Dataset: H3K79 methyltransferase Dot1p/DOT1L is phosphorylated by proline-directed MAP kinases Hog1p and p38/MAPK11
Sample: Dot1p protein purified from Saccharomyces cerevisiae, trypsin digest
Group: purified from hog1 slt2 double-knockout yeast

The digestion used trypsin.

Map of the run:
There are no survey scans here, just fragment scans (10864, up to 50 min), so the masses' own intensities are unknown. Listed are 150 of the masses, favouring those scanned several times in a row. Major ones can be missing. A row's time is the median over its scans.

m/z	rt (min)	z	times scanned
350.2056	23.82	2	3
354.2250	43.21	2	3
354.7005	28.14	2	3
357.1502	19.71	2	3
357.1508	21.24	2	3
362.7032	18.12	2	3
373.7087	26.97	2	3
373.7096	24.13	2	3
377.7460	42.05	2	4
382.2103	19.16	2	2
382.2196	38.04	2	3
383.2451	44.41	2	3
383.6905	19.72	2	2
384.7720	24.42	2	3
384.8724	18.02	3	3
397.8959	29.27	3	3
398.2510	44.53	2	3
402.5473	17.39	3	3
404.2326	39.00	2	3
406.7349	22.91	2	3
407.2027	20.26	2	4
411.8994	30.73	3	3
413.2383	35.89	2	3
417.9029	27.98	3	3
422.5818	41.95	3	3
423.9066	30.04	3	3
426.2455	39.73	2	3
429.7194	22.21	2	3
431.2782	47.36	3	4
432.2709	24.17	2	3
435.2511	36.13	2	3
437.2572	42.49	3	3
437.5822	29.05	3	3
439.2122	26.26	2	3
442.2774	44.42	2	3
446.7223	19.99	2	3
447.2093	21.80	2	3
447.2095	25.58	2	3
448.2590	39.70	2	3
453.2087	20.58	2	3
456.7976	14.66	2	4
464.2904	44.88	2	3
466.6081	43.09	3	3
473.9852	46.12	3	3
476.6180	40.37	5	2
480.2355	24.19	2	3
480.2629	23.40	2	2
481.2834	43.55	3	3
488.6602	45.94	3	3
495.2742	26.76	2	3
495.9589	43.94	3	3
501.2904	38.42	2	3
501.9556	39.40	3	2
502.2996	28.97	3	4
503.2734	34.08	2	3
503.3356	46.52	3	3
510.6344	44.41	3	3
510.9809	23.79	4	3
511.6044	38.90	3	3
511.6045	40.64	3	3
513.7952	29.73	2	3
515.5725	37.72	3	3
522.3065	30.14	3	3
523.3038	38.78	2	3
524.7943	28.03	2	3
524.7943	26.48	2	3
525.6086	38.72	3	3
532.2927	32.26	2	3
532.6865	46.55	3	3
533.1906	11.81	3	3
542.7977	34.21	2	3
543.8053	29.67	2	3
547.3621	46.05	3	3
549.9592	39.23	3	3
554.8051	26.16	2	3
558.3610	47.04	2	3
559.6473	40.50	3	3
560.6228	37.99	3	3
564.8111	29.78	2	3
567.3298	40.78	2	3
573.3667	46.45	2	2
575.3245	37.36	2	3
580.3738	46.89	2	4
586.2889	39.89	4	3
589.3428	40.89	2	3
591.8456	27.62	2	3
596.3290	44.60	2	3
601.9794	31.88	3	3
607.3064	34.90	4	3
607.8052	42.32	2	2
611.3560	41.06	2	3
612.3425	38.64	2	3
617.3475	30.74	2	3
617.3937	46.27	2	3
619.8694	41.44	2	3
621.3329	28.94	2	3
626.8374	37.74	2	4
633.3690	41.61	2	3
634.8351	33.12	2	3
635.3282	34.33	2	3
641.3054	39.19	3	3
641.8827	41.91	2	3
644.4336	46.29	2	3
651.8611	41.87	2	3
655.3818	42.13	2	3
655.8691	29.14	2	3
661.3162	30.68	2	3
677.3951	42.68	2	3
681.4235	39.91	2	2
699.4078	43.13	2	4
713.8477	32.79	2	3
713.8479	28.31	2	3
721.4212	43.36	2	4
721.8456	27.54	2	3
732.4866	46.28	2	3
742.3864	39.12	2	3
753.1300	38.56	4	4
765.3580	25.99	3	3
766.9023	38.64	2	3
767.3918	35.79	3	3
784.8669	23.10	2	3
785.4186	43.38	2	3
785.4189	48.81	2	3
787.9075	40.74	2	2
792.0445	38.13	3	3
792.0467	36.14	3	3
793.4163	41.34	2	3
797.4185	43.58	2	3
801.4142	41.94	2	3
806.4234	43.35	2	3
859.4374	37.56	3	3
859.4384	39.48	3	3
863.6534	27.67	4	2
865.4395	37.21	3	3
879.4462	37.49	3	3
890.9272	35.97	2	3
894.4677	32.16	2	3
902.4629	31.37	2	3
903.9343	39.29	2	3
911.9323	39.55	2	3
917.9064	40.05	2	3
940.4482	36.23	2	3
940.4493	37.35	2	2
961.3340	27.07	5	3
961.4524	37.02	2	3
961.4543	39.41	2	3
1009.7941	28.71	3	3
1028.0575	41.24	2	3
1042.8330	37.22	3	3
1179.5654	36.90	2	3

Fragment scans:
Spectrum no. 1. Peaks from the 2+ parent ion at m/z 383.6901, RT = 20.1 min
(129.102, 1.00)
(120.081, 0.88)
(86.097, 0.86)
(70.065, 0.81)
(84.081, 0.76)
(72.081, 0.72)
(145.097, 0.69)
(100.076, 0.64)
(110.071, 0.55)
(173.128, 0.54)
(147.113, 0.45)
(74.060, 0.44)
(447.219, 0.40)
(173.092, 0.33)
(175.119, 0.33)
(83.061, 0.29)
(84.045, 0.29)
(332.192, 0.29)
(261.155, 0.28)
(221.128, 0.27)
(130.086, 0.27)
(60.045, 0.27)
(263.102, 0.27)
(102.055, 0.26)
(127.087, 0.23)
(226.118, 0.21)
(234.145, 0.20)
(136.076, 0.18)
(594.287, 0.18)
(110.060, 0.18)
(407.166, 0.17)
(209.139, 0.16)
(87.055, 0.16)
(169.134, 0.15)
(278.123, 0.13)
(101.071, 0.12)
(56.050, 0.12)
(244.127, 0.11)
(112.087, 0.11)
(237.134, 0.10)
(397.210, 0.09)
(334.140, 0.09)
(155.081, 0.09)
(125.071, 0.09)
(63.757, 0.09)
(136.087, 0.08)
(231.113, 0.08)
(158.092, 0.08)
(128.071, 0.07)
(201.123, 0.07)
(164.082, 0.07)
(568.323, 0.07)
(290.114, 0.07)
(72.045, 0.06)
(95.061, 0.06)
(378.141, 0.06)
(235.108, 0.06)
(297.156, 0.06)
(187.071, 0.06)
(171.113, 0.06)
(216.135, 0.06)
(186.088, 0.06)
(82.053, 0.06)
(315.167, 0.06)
Labelled peaks: y(1) 147.113 | y(2) 261.155 | y(3) 332.192 | y(4) 447.219 | y(5) 594.287 | b(2) 173.092 | y(1)-18 129.102 | y(1)-17 130.086 | y(2)-17 244.127 | y(3)-17 315.167 | b(2)-18 155.081 | a(2) 145.097 | internal-FDA 334.140 | imm. T 74.060 | imm. K-17 84.081 | imm. N 87.055 | imm. F 120.081
What it could be:
1) ATFDANK 0.99
Protein: Myosin-3 (MYO3, P36006)

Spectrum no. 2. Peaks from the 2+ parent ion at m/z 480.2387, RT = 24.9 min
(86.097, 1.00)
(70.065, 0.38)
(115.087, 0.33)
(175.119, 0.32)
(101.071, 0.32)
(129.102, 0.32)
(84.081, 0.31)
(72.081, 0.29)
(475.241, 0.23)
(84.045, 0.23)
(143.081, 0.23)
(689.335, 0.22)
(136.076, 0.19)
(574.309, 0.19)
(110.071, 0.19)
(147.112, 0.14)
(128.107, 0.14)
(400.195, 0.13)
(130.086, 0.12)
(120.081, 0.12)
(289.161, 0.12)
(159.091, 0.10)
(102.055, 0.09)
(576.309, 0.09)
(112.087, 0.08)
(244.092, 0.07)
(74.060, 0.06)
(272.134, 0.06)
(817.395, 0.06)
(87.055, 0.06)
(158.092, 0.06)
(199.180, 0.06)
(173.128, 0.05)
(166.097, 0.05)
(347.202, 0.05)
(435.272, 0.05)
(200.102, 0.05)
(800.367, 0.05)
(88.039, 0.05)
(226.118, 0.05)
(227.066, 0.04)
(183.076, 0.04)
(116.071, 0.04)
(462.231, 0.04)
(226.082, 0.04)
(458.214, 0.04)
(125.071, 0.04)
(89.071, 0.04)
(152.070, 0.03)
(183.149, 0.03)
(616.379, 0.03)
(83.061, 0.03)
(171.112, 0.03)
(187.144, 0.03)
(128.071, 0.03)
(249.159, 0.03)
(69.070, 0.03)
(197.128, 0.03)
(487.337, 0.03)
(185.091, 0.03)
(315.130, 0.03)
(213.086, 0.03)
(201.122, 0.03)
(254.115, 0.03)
Labelled peaks: y(1) 175.119 | y(2) 289.161 | y(3) 475.241 | y(4) 574.309 | y(5) 689.335 | y(6) 817.395 | b(2) 143.081 | y(1)-17 158.092 | y(2)-17 272.134 | y(3)-17 458.214 | y(6)-17 800.367 | y(6)-18^2 400.195 | b(2)-18 125.071 | b(3)-17 254.115 | a(2) 115.087 | internal-AQD 315.130 | imm. V 72.081 | imm. Q-17 84.045 | imm. N 87.055 | imm. D 88.039 | imm. Q 101.071 | imm. R-17 112.087 | imm. W 159.091
What it could be:
1) AAQDVWNR 0.99
Protein: Fatty acid synthase subunit beta (FAS1, P07149)

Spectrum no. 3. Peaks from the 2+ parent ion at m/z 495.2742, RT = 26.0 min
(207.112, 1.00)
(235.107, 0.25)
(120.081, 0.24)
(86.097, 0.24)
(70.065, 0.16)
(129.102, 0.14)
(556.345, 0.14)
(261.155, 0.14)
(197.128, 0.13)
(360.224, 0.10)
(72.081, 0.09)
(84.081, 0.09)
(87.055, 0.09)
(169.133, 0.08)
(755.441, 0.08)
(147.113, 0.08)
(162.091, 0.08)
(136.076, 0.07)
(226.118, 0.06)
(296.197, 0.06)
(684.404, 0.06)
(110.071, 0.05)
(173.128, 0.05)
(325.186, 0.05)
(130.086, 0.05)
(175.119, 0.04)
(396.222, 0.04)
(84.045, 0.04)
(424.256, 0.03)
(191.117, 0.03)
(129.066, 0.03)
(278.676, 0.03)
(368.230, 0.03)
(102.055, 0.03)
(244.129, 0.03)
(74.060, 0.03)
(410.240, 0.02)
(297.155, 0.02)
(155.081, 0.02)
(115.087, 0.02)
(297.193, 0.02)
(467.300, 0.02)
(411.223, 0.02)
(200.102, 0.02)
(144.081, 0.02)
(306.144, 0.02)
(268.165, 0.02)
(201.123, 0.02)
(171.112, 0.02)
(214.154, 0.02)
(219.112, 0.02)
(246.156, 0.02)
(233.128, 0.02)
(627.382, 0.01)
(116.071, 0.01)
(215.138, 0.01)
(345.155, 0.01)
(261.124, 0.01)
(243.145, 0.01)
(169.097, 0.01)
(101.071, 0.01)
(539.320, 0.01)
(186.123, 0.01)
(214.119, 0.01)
Labelled peaks: y(1) 147.113 | y(2) 261.155 | y(3) 360.224 | y(5) 556.345 | y(5)^2 278.676 | y(6) 627.382 | y(7) 684.404 | y(8) 755.441 | b(2) 235.107 | b(3) 306.144 | y(1)-18 129.102 | y(1)-17 130.086 | y(2)-18 243.145 | y(2)-17 244.129 | y(5)-17 539.320 | b(4)-18 345.155 | a(2) 207.112 | internal-AG-28 101.071 | internal-AG 129.066 | internal-AP 169.097 | internal-PV-28 169.133 | internal-VN-28 186.123 | internal-FA-28 191.117 | internal-PV 197.128 | internal-AGA 200.102 | internal-VN 214.119 | internal-FA 219.112 | internal-GAP 226.118 | internal-APV 268.165 | internal-PVV 296.197 | internal-AGAP 297.155 | internal-GAPV 325.186 | internal-PVVN 410.240 | imm. P 70.065 | imm. V 72.081 | imm. K-17 84.081 | imm. N 87.055 | imm. F 120.081
What it could be:
1) SFAGAPVVNK 0.99
Protein: AMP deaminase (AMD1, P15274)

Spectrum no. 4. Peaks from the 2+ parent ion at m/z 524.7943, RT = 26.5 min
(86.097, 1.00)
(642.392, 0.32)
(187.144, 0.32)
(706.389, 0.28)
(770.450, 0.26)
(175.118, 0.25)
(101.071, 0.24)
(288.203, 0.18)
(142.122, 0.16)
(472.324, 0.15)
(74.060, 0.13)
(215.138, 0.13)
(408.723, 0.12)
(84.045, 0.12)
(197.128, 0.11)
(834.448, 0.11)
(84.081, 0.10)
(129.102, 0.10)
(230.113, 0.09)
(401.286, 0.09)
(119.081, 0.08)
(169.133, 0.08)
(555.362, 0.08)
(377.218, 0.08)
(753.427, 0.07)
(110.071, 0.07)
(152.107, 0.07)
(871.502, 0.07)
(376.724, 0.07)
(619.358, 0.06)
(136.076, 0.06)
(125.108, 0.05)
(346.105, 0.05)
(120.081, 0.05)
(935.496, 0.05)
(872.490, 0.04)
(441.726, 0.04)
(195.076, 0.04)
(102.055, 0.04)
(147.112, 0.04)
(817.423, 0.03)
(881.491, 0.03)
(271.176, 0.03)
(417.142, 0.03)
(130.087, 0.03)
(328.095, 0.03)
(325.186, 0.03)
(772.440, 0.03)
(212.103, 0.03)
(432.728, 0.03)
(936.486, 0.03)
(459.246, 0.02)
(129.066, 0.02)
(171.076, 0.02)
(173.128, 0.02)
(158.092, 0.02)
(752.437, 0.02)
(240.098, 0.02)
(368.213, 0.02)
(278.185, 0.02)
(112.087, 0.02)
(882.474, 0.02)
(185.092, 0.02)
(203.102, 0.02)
Labelled peaks: y(1) 175.118 | y(2) 288.203 | y(3) 401.286 | y(4) 472.324 | y(5) 619.358 | y(6) 706.389 | y(7) 834.448 | y(8) 935.496 | b(2) 215.138 | y(1)-17 158.092 | y(2)-17 271.176 | y(5)-64 555.362 | y(6)-64 642.392 | y(7)-64 770.450 | y(7)-17 817.423 | y(7)-18^2 408.723 | y(8)-64 871.502 | y(8)-18^2 459.246 | b(2)-18 197.128 | b(3)-18 325.186 | a(2) 187.144 | internal-TQ-18 212.103 | internal-TQ 230.113 | imm. T 74.060 | imm. Q-17 84.045 | imm. L/I 86.097 | imm. Q 101.071 | imm. R-17 112.087
What it could be:
1) LTQSM[Oxidation]AIIR 0.99
Protein: Glutathione S-transferase class-mu 26 kDa isozyme (P08515, Schistosoma japonicum)

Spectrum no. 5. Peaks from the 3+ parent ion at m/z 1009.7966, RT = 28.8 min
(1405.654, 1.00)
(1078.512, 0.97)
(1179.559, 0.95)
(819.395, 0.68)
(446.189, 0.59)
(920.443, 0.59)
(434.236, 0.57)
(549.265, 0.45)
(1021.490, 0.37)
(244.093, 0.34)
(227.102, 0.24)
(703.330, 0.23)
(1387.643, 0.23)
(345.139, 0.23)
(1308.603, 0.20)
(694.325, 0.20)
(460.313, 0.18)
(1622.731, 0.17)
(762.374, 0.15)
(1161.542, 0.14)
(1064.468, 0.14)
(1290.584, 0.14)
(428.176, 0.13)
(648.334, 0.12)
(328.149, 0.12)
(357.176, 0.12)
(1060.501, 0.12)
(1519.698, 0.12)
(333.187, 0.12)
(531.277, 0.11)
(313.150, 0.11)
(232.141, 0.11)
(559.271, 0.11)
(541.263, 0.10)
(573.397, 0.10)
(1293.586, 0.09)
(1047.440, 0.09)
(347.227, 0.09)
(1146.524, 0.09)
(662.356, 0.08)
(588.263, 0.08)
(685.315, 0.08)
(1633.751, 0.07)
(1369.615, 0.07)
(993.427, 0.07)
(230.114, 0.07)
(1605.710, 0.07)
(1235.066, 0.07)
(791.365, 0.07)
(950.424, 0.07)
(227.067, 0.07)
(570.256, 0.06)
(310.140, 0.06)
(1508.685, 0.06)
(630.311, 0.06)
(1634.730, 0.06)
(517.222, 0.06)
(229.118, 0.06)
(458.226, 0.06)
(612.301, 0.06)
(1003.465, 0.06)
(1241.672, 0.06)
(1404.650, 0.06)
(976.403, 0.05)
Labelled peaks: y(2) 232.141 | y(3) 333.187 | y(4) 434.236 | y(5) 549.265 | y(6) 648.334 | y(7) 762.374 | y(8) 819.395 | y(9) 920.443 | y(10) 1021.490 | y(11) 1078.512 | y(12) 1179.559 | y(13) 1308.603 | y(14) 1405.654 | y(14)^2 703.330 | y(15) 1519.698 | y(16) 1633.751 | y(24)^2 1235.066 | b(4) 446.189 | b(5) 559.271 | b(6) 630.311 | b(11) 1146.524 | b(12) 1293.586 | b(14) 1508.685 | b(15) 1622.731 | y(11)-18 1060.501 | y(12)-18 1161.542 | y(13)-18 1290.584 | y(14)-18 1387.643 | y(14)-18^2 694.325 | b(3)-18 313.150 | b(4)-18 428.176 | b(5)-18 541.263 | b(6)-18 612.301 | b(15)-17 1605.710 | a(5) 531.277 | internal-PE 227.102 | internal-DI 229.118 | internal-TQ 230.114 | internal-QD 244.093 | internal-PET-18 310.140 | internal-PET 328.149 | internal-TQD 345.139 | internal-QDI 357.176 | internal-TQDI 458.226
What it could be:
1) TTQDIASDAKDFTNNPETGTTGNVDTTGR 0.99
Protein: Protein HBT1 (HBT1, Q07653)

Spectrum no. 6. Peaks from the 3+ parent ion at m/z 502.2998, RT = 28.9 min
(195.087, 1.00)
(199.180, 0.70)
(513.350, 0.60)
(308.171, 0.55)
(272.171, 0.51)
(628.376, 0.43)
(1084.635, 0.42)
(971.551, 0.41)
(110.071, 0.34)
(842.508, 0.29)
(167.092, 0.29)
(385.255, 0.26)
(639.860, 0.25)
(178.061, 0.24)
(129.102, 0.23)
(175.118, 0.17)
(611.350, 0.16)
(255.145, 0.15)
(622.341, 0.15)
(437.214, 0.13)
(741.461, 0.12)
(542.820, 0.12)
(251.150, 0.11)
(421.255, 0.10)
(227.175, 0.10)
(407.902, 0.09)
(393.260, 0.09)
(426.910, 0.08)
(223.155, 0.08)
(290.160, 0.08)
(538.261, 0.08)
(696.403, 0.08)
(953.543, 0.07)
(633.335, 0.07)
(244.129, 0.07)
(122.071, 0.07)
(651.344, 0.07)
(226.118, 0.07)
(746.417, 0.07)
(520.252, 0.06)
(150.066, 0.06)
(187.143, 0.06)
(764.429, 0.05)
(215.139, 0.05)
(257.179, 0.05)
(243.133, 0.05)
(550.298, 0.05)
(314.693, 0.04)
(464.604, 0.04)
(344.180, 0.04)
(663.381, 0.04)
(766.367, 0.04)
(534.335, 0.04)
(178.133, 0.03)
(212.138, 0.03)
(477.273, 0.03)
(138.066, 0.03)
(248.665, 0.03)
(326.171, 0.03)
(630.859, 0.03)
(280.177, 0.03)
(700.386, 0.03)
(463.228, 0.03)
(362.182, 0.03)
Labelled peaks: y(1) 175.118 | y(2) 272.171 | y(3) 385.255 | y(4) 513.350 | y(4)^2 257.179 | y(5) 628.376 | y(5)^2 314.693 | y(6) 741.461 | y(7) 842.508 | y(8) 971.551 | y(9) 1084.635 | y(9)^2 542.820 | y(10)^2 611.350 | y(10)^3 407.902 | y(11)^2 639.860 | y(11)^3 426.910 | y(12)^2 696.403 | y(12)^3 464.604 | b(2) 227.175 | b(4) 421.255 | b(5) 534.335 | b(6) 663.381 | b(7) 764.429 | y(2)-17 255.145 | y(4)-17^2 248.665 | y(8)-18 953.543 | y(8)-18^2 477.273 | y(11)-18^2 630.859 | b(7)-18 746.417 | a(2) 199.180 | a(4) 393.260 | internal-GH-28 167.092 | internal-TI-28 187.143 | internal-GH 195.087 | internal-TI 215.139 | internal-HL-28 223.155 | internal-LE 243.133 | internal-DK 244.129 | internal-HL 251.150 | internal-IGH 308.171 | internal-LET-18 326.171 | internal-LET 344.180 | internal-GHLE 437.214 | imm. H 110.071
What it could be:
1) IIGHLETIDKIPR 0.75
2) none of these 0.25

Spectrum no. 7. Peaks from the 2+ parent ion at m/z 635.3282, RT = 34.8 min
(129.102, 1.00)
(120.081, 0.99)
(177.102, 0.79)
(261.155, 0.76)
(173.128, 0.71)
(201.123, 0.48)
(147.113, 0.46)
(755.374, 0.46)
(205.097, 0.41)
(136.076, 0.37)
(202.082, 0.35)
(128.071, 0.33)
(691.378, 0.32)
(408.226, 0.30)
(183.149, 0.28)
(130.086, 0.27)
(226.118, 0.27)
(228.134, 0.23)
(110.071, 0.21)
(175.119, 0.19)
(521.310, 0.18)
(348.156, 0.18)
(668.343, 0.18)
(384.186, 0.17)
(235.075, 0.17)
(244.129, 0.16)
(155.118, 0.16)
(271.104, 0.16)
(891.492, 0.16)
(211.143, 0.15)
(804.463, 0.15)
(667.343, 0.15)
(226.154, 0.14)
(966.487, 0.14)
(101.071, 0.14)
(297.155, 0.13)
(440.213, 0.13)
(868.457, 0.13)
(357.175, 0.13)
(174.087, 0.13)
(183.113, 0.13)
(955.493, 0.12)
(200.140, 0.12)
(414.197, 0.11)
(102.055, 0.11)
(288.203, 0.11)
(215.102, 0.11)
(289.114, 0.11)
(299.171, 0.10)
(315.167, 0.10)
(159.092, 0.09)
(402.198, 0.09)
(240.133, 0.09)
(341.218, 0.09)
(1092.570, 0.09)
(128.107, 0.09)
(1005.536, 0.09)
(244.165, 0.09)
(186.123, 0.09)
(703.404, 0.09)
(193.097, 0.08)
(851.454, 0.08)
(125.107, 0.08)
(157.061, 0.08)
Labelled peaks: y(1) 147.113 | y(2) 261.155 | y(3) 408.226 | y(4) 521.310 | y(5) 668.343 | y(6) 755.374 | y(7) 868.457 | y(8) 955.493 | b(2) 201.123 | b(3) 315.167 | b(4) 402.198 | y(1)-18 129.102 | y(1)-17 130.086 | y(2)-17 244.129 | y(6)-64 691.378 | y(7)-64 804.463 | y(8)-64 891.492 | y(9)-64 1005.536 | y(10)-64 1092.570 | b(2)-18 183.113 | b(3)-18 297.155 | b(4)-18 384.186 | a(2) 173.128 | internal-SN-28 174.087 | internal-SN 202.082 | internal-SM[Oxidation] 235.075 | internal-SNS-18 271.104 | internal-SNS 289.114 | internal-LSM[Oxidation] 348.156 | imm. F 120.081
What it could be:
1) LSNSLSM[Oxidation]LFNK 0.99
Protein: Ubiquitin carboxyl-terminal hydrolase 7 (UBP7, P40453)

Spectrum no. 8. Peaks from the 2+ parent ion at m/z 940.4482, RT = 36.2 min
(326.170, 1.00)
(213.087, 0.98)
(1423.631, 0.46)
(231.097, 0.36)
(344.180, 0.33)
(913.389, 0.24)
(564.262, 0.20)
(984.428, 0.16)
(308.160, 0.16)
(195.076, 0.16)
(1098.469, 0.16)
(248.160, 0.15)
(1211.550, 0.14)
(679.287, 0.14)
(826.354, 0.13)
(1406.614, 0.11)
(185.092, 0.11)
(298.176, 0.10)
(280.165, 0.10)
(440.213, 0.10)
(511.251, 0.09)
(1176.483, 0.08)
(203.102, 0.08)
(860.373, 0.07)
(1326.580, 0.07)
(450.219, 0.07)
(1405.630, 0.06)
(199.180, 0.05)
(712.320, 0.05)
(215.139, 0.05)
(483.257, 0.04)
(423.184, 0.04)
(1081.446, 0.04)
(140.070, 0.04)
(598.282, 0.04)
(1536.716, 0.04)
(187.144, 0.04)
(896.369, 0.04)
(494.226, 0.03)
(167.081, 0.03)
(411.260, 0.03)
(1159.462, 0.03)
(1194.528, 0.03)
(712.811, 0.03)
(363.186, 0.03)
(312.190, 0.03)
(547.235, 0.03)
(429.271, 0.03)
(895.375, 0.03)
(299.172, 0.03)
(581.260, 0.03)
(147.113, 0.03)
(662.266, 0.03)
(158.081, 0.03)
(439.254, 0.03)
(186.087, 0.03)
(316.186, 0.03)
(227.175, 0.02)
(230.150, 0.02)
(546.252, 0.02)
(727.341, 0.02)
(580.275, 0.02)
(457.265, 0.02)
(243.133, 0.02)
Labelled peaks: y(1) 147.113 | y(2) 248.160 | y(3) 363.186 | y(4) 450.219 | y(5) 564.262 | y(6) 679.287 | y(7) 826.354 | y(8) 913.389 | y(9) 984.428 | y(10) 1098.469 | y(11) 1211.550 | y(12) 1326.580 | y(13) 1423.631 | y(13)^2 712.320 | y(14) 1536.716 | b(2) 231.097 | b(3) 344.180 | b(4) 457.265 | y(2)-18 230.150 | y(5)-18 546.252 | y(5)-17 547.235 | y(6)-17 662.266 | y(8)-18 895.375 | y(8)-17 896.369 | y(10)-17 1081.446 | y(11)-17 1194.528 | y(13)-18 1405.630 | y(13)-17 1406.614 | b(2)-18 213.087 | b(3)-18 326.170 | b(4)-18 439.254 | a(2) 203.102 | a(3) 316.186 | a(4) 429.271 | internal-NA 186.087 | internal-TI-28 187.144 | internal-IL-28 199.180 | internal-TI 215.139 | internal-IL 227.175 | internal-LNA 299.172 | internal-PDLN 440.213 | internal-PDLNA 511.251 | internal-PDLNAS 598.282
What it could be:
1) ETILPDLNASFDNSDTK 0.99
Protein: Histone-lysine N-methyltransferase, H3 lysine-79 specific (DOT1, Q04089)

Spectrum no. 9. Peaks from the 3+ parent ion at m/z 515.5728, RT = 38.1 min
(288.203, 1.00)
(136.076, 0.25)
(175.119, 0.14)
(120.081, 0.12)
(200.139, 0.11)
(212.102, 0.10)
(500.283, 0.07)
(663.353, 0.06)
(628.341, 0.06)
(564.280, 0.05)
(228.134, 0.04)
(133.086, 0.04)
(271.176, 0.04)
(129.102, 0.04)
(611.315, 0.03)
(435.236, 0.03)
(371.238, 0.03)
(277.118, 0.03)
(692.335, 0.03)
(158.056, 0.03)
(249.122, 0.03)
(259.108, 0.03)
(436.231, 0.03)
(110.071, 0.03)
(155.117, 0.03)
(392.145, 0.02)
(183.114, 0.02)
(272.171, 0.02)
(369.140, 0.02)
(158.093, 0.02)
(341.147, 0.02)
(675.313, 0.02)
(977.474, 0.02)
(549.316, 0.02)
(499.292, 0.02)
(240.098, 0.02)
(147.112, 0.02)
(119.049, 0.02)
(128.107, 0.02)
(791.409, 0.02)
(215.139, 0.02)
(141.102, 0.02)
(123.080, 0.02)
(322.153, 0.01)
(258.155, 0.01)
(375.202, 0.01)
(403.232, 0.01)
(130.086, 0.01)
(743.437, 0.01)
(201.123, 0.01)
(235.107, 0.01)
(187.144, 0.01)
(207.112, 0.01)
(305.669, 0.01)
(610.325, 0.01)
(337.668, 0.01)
Labelled peaks: y(1) 175.119 | y(2) 322.153 | y(3) 435.236 | y(4) 564.280 | y(5) 692.335 | b(2) 228.134 | b(3) 375.202 | y(1)-17 158.093 | y(2)-64 258.155 | y(3)-64 371.238 | y(4)-64 500.283 | y(5)-64 628.341 | y(5)-17 675.313 | y(5)-18^2 337.668 | a(2) 200.139 | internal-FED 392.145 | imm. F 120.081 | imm. Y 136.076
What it could be:
1) NIFEDAYQEIM[Oxidation]R 0.99
Protein: E3 ubiquitin-protein ligase RSP5 (RSP5, P39940)

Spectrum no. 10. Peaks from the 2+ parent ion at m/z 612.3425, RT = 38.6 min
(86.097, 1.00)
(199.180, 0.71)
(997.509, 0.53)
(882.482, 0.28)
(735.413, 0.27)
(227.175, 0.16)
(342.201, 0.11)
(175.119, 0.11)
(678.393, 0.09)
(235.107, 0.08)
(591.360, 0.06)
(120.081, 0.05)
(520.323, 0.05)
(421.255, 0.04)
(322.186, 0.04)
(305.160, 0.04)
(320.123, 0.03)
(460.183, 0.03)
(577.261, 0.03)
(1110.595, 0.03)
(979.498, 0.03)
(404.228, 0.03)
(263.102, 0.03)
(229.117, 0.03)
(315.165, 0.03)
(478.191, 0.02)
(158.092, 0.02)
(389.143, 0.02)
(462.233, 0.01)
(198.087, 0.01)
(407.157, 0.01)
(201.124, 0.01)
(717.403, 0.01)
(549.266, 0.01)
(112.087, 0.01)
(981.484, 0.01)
Labelled peaks: y(1) 175.119 | y(2) 322.186 | y(3) 421.255 | y(4) 520.323 | y(5) 591.360 | y(6) 678.393 | y(7) 735.413 | y(8) 882.482 | y(9) 997.509 | y(10) 1110.595 | b(2) 227.175 | b(3) 342.201 | y(1)-17 158.092 | y(2)-17 305.160 | y(3)-17 404.228 | y(7)-18 717.403 | y(9)-18 979.498 | a(2) 199.180 | internal-ID-28 201.124 | internal-ID 229.117 | internal-DF-28 235.107 | internal-DF 263.102 | internal-GSAV 315.165 | internal-DFG 320.123 | internal-DFGS 407.157 | imm. L/I 86.097 | imm. R-17 112.087 | imm. F 120.081
What it could be:
1) LIDFGSAVVFR 0.99
Protein: Serine/threonine-protein kinase HRK1 (HRK1, Q08732)

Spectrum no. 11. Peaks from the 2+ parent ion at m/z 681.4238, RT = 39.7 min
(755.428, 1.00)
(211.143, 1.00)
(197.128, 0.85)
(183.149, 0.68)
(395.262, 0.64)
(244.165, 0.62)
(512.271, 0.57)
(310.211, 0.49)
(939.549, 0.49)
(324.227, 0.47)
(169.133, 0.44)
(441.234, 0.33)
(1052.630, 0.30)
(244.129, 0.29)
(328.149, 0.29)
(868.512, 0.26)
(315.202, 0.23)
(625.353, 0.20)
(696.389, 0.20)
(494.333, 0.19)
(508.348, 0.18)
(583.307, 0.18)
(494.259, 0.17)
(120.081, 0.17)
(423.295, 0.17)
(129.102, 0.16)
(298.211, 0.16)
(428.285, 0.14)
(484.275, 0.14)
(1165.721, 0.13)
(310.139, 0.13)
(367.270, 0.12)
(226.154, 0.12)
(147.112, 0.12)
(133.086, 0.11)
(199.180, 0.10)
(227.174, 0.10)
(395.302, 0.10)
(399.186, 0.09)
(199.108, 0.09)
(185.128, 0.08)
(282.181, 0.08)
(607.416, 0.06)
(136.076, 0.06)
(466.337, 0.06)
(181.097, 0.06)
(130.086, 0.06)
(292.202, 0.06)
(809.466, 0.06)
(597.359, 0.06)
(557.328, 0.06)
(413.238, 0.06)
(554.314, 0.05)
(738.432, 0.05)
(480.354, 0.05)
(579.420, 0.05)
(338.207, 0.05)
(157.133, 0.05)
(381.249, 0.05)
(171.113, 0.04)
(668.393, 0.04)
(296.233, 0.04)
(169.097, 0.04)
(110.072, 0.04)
Labelled peaks: y(1) 147.112 | y(2) 244.165 | y(3) 315.202 | y(4) 428.285 | y(5) 557.328 | y(7) 755.428 | y(8) 868.512 | y(9) 939.549 | y(10) 1052.630 | y(11) 1165.721 | b(2) 197.128 | b(3) 310.211 | b(4) 423.295 | b(5) 494.333 | b(6) 607.416 | y(1)-18 129.102 | y(1)-17 130.086 | y(2)-18 226.154 | b(3)-18 292.202 | a(2) 169.133 | a(4) 395.302 | a(5) 466.337 | a(6) 579.420 | internal-IA-28 157.133 | internal-AP 169.097 | internal-PT-28 171.113 | internal-PT-18 181.097 | internal-PL-28 183.149 | internal-IA 185.128 | internal-PT 199.108 | internal-LI-28 199.180 | internal-PL 211.143 | internal-LI 227.174 | internal-AIP 282.181 | internal-LIA 298.211 | internal-PTE-18 310.139 | internal-PLI 324.227 | internal-PTE 328.149 | internal-PLIA 395.262 | internal-IPTE 441.234 | internal-PLIAI 508.348 | internal-PTELA 512.271
What it could be:
1) VPLIAIPTELAPK 0.99
Protein: Protein SSD1 (SSD1, P24276)

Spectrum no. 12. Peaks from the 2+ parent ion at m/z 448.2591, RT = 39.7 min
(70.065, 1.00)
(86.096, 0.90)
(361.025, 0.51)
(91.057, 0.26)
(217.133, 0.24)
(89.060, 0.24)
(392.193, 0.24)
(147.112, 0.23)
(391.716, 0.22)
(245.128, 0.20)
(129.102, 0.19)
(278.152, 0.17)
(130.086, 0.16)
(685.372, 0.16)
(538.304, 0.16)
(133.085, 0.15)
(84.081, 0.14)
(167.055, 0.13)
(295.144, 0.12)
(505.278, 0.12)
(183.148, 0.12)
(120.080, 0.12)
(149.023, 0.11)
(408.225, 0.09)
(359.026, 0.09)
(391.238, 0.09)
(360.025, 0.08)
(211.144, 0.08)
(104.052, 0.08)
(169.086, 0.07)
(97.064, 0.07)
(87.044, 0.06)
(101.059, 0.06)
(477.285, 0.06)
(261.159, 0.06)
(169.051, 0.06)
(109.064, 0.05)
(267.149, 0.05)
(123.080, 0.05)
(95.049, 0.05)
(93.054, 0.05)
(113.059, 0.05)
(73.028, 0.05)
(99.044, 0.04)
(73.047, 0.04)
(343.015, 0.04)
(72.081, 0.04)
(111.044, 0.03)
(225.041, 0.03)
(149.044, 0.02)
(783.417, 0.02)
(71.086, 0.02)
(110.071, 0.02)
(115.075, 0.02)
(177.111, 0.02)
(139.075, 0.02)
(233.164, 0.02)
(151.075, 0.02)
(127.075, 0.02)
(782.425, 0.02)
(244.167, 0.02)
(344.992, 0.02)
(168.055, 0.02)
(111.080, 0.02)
Labelled peaks: y(1) 147.112 | y(2) 278.152 | y(3) 391.238 | y(4) 538.304 | y(5) 685.372 | y(6) 782.425 | y(6)^2 391.716 | b(2) 211.144 | b(4) 505.278 | y(1)-18 129.102 | y(1)-17 130.086 | a(2) 183.148 | a(4) 477.285 | internal-PF-28 217.133 | internal-FL-28 233.164 | internal-PF 245.128 | internal-FL 261.159 | internal-FF-28 267.149 | internal-FF 295.144 | internal-PFF 392.193 | internal-FFL 408.225 | imm. P 70.065 | imm. K-17 84.081 | imm. L/I 86.096 | imm. M 104.052 | imm. F 120.080
What it could be:
1) LPFFLMK 0.99
Protein: Uncharacterized protein YGR237C (YGR237C, P50089)

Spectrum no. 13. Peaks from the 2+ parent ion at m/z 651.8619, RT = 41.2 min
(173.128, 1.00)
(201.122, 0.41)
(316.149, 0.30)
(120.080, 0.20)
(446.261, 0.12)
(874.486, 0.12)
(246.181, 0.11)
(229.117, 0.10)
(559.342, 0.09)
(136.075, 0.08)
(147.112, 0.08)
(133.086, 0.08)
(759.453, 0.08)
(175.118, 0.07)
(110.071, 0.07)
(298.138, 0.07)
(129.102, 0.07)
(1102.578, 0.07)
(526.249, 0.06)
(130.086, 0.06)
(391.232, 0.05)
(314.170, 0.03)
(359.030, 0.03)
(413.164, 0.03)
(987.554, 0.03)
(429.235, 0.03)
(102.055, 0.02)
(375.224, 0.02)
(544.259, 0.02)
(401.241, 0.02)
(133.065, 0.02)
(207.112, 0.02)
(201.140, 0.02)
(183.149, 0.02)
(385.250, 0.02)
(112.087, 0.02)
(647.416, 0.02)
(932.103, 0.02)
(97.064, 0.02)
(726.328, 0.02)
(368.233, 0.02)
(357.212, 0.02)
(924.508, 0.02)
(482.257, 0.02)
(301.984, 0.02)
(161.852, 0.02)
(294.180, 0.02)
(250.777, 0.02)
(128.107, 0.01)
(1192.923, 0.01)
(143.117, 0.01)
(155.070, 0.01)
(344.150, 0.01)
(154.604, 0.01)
Labelled peaks: y(1) 147.112 | y(2) 246.181 | y(3) 375.224 | y(4) 446.261 | y(5) 559.342 | y(7) 759.453 | y(8) 874.486 | y(9) 987.554 | y(10) 1102.578 | b(2) 201.122 | b(3) 316.149 | b(4) 429.235 | b(5) 544.259 | y(1)-18 129.102 | y(1)-17 130.086 | y(3)-18 357.212 | b(3)-18 298.138 | b(5)-18 526.249 | a(2) 173.128 | a(4) 401.241 | internal-LD 229.117 | internal-IAE 314.170 | imm. E 102.055
What it could be:
1) SLDLDSIIAEVK 0.99
Protein: Keratin, type II cytoskeletal 1 (KRT1, P04264, Homo sapiens) (or a close relative), a common contaminant

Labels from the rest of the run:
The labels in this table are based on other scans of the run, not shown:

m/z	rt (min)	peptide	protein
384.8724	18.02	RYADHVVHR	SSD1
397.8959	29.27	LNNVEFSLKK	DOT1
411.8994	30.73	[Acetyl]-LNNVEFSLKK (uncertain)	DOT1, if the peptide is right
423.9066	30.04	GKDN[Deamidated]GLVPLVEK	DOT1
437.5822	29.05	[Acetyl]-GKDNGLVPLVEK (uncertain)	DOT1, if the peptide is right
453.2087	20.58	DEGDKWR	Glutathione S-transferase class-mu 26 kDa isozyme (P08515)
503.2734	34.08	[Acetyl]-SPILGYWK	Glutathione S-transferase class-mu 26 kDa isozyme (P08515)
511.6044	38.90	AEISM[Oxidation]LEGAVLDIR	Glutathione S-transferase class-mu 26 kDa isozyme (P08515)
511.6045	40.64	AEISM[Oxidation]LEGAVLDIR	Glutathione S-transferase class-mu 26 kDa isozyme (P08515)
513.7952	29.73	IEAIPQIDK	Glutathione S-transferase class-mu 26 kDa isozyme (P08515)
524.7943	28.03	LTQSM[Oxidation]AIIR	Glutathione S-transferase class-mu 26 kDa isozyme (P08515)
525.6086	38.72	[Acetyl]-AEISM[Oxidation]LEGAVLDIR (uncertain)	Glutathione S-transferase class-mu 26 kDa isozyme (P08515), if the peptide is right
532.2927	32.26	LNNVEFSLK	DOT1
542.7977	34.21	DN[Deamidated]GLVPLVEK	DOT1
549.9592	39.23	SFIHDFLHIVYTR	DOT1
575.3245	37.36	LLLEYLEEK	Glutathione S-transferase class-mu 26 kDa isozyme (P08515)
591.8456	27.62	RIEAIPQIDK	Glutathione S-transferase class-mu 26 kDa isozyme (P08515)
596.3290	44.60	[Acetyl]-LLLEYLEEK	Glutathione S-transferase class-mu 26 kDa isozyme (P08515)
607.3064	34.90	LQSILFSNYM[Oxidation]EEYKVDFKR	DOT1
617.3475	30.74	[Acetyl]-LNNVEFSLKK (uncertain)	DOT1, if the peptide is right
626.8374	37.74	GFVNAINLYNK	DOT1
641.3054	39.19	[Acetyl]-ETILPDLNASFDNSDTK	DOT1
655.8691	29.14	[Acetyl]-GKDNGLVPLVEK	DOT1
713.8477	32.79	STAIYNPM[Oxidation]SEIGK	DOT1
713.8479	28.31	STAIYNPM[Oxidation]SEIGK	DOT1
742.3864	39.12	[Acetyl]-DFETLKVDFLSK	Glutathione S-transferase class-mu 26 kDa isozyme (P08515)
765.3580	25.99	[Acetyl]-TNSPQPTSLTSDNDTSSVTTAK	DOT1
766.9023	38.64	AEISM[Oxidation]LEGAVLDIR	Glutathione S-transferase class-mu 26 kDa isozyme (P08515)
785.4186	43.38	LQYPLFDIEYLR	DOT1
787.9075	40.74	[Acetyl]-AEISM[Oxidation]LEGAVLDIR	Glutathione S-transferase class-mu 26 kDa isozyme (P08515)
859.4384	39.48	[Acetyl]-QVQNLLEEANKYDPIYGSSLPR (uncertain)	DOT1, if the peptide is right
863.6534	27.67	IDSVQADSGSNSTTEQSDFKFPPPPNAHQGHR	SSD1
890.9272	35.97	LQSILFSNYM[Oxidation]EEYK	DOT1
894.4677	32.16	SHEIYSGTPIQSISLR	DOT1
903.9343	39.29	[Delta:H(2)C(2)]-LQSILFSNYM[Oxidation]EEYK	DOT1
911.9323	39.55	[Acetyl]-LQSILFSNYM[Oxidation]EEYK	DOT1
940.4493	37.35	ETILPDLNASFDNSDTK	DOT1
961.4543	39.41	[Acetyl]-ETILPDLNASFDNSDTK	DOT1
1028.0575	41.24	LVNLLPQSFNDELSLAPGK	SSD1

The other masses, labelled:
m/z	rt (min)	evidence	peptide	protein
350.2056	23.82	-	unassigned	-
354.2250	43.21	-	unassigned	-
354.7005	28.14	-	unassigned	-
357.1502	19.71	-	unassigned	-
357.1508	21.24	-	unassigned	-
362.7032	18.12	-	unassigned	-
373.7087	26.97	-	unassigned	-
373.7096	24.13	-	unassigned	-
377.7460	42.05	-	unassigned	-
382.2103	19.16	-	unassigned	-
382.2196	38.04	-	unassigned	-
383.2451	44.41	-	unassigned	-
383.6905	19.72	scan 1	ATFDANK	MYO3
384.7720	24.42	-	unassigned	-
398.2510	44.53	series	likely a PEG-type polymer or detergent, in a series 44.026 Da apart in neutral mass	-
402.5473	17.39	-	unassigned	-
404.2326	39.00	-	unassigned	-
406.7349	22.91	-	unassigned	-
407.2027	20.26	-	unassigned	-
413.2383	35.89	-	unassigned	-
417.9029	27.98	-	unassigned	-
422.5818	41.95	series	likely a PEG-type polymer or detergent, in a series 44.026 Da apart in neutral mass	-
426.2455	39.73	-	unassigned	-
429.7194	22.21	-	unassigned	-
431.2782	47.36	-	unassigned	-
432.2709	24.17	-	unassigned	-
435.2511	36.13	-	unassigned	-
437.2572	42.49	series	likely a PEG-type polymer or detergent, in a series 44.026 Da apart in neutral mass	-
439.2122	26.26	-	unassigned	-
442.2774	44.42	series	likely a PEG-type polymer or detergent, in a series 44.026 Da apart in neutral mass	-
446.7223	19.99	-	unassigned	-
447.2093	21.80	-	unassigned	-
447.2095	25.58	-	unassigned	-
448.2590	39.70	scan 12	LPFFLMK	YGR237C
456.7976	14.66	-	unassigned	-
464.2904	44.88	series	likely a PEG-type polymer or detergent, in a series 44.026 Da apart in neutral mass	-
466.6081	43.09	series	likely a PEG-type polymer or detergent, in a series 44.026 Da apart in neutral mass	-
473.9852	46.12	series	likely a PEG-type polymer or detergent, in a series 44.026 Da apart in neutral mass	-
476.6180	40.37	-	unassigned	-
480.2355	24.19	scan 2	AAQDVWNR	FAS1
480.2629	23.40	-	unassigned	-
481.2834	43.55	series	likely a PEG-type polymer or detergent, in a series 44.026 Da apart in neutral mass	-
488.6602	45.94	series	likely a PEG-type polymer or detergent, in a series 44.026 Da apart in neutral mass	-
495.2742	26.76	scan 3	SFAGAPVVNK	AMD1
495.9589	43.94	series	likely a PEG-type polymer or detergent, in a series 44.026 Da apart in neutral mass	-
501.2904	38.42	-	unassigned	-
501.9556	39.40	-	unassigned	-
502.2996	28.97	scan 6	IIGHLETIDKIPR (uncertain)	-
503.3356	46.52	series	likely a PEG-type polymer or detergent, in a series 44.026 Da apart in neutral mass	-
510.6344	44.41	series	likely a PEG-type polymer or detergent, in a series 44.026 Da apart in neutral mass	-
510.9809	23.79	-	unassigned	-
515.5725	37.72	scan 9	NIFEDAYQEIM[Oxidation]R	RSP5
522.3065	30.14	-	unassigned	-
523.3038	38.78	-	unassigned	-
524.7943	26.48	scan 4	LTQSM[Oxidation]AIIR	Glutathione S-transferase class-mu 26 kDa isozyme (P08515)
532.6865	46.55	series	likely a PEG-type polymer or detergent, in a series 44.026 Da apart in neutral mass	-
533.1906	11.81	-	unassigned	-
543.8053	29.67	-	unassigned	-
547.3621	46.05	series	likely a PEG-type polymer or detergent, in a series 44.026 Da apart in neutral mass	-
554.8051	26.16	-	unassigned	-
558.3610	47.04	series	likely a PEG-type polymer or detergent, in a series 44.026 Da apart in neutral mass	-
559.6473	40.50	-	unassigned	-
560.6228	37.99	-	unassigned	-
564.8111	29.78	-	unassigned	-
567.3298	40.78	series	likely a PEG-type polymer or detergent, in a series 44.026 Da apart in neutral mass	-
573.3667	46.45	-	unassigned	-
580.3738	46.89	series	likely a PEG-type polymer or detergent, in a series 44.026 Da apart in neutral mass	-
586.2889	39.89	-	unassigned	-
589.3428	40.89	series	likely a PEG-type polymer or detergent, in a series 44.026 Da apart in neutral mass	-
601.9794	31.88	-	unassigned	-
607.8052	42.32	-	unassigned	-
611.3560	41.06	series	likely a PEG-type polymer or detergent, in a series 44.026 Da apart in neutral mass	-
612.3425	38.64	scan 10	LIDFGSAVVFR	HRK1
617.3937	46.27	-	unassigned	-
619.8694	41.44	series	likely a PEG-type polymer or detergent, in a series 44.026 Da apart in neutral mass	-
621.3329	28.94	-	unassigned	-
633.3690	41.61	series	likely a PEG-type polymer or detergent, in a series 44.026 Da apart in neutral mass	-
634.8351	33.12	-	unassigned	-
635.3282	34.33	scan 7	LSNSLSM[Oxidation]LFNK	UBP7
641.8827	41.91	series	likely a PEG-type polymer or detergent, in a series 44.026 Da apart in neutral mass	-
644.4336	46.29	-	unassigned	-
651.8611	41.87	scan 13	SLDLDSIIAEVK	KRT1 of Homo sapiens (or a close relative), a contaminant
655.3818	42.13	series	likely a PEG-type polymer or detergent, in a series 44.026 Da apart in neutral mass	-
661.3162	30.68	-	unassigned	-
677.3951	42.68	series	likely a PEG-type polymer or detergent, in a series 44.026 Da apart in neutral mass	-
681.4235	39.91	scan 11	VPLIAIPTELAPK	SSD1
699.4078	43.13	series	likely a PEG-type polymer or detergent, in a series 44.026 Da apart in neutral mass	-
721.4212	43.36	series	likely a PEG-type polymer or detergent, in a series 44.026 Da apart in neutral mass	-
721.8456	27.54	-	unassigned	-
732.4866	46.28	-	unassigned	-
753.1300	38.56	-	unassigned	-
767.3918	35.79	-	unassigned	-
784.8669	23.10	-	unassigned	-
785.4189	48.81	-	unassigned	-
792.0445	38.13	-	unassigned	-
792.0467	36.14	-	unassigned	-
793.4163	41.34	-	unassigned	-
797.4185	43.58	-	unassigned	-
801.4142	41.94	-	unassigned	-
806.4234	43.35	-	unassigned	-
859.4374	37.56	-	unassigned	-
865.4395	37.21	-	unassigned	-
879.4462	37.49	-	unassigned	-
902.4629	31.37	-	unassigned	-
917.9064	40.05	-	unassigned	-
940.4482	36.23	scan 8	ETILPDLNASFDNSDTK	DOT1
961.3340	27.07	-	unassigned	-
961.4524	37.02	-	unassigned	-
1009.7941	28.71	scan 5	TTQDIASDAKDFTNNPETGTTGNVDTTGR	HBT1
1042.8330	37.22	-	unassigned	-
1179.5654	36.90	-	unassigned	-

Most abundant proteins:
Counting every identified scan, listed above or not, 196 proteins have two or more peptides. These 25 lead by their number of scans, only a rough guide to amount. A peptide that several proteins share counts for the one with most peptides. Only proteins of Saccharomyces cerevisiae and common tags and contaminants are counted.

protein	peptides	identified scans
Histone-lysine N-methyltransferase, H3 lysine-79 specific (DOT1, Q04089)	89	335
Glutathione S-transferase class-mu 26 kDa isozyme (P08515, Schistosoma japonicum)	31	178
Protein SSD1 (SSD1, P24276)	80	163
GTPase-activating protein BEM2/IPL2 (BEM2, P39960)	90	145
Elongation factor 2 (EFT1, P32324)	60	119
Protein HBT1 (HBT1, Q07653)	68	106
Ubiquitin carboxyl-terminal hydrolase 3 (UBP3, Q01477)	53	98
Serine/threonine-protein kinase HRK1 (HRK1, Q08732)	48	97
Cell division control protein 24 (CDC24, P11433)	43	83
Serine/threonine-protein kinase PTK2/STK2 (PTK2, P47116)	47	79
ARS-binding factor 1 (ABF1, P14164)	43	77
Myosin-3 (MYO3, P36006)	52	75
Myosin tail region-interacting protein MTI1 (BBC1, P47068)	49	75
AMP deaminase (AMD1, P15274)	44	71
Phospholipid:diacylglycerol acyltransferase (LRO1, P40345)	32	70
Inactive deaminase YJL070C (YJL070C, P40361)	47	66
DUB-associated factor 1 (DUF1, Q99247)	46	65
Transposon Ty1-ER1 Gag-Pol polyprotein (TY1B-ER1, Q03612) (or a close relative)	45	63
E3 ubiquitin-protein ligase RSP5 (RSP5, P39940)	45	63
RHO1 GDP-GTP exchange protein 2 (ROM2, P51862)	45	62
Elongation factor 3A (YEF3, P16521)	37	53
Oxysterol-binding protein homolog 3 (OSH3, P38713)	37	52
Increased sodium tolerance protein 2 (IST2, P38250)	35	52
Heat shock protein 104 (HSP104, P31539)	39	49
Cell division control protein 48 (CDC48, P25694)	35	43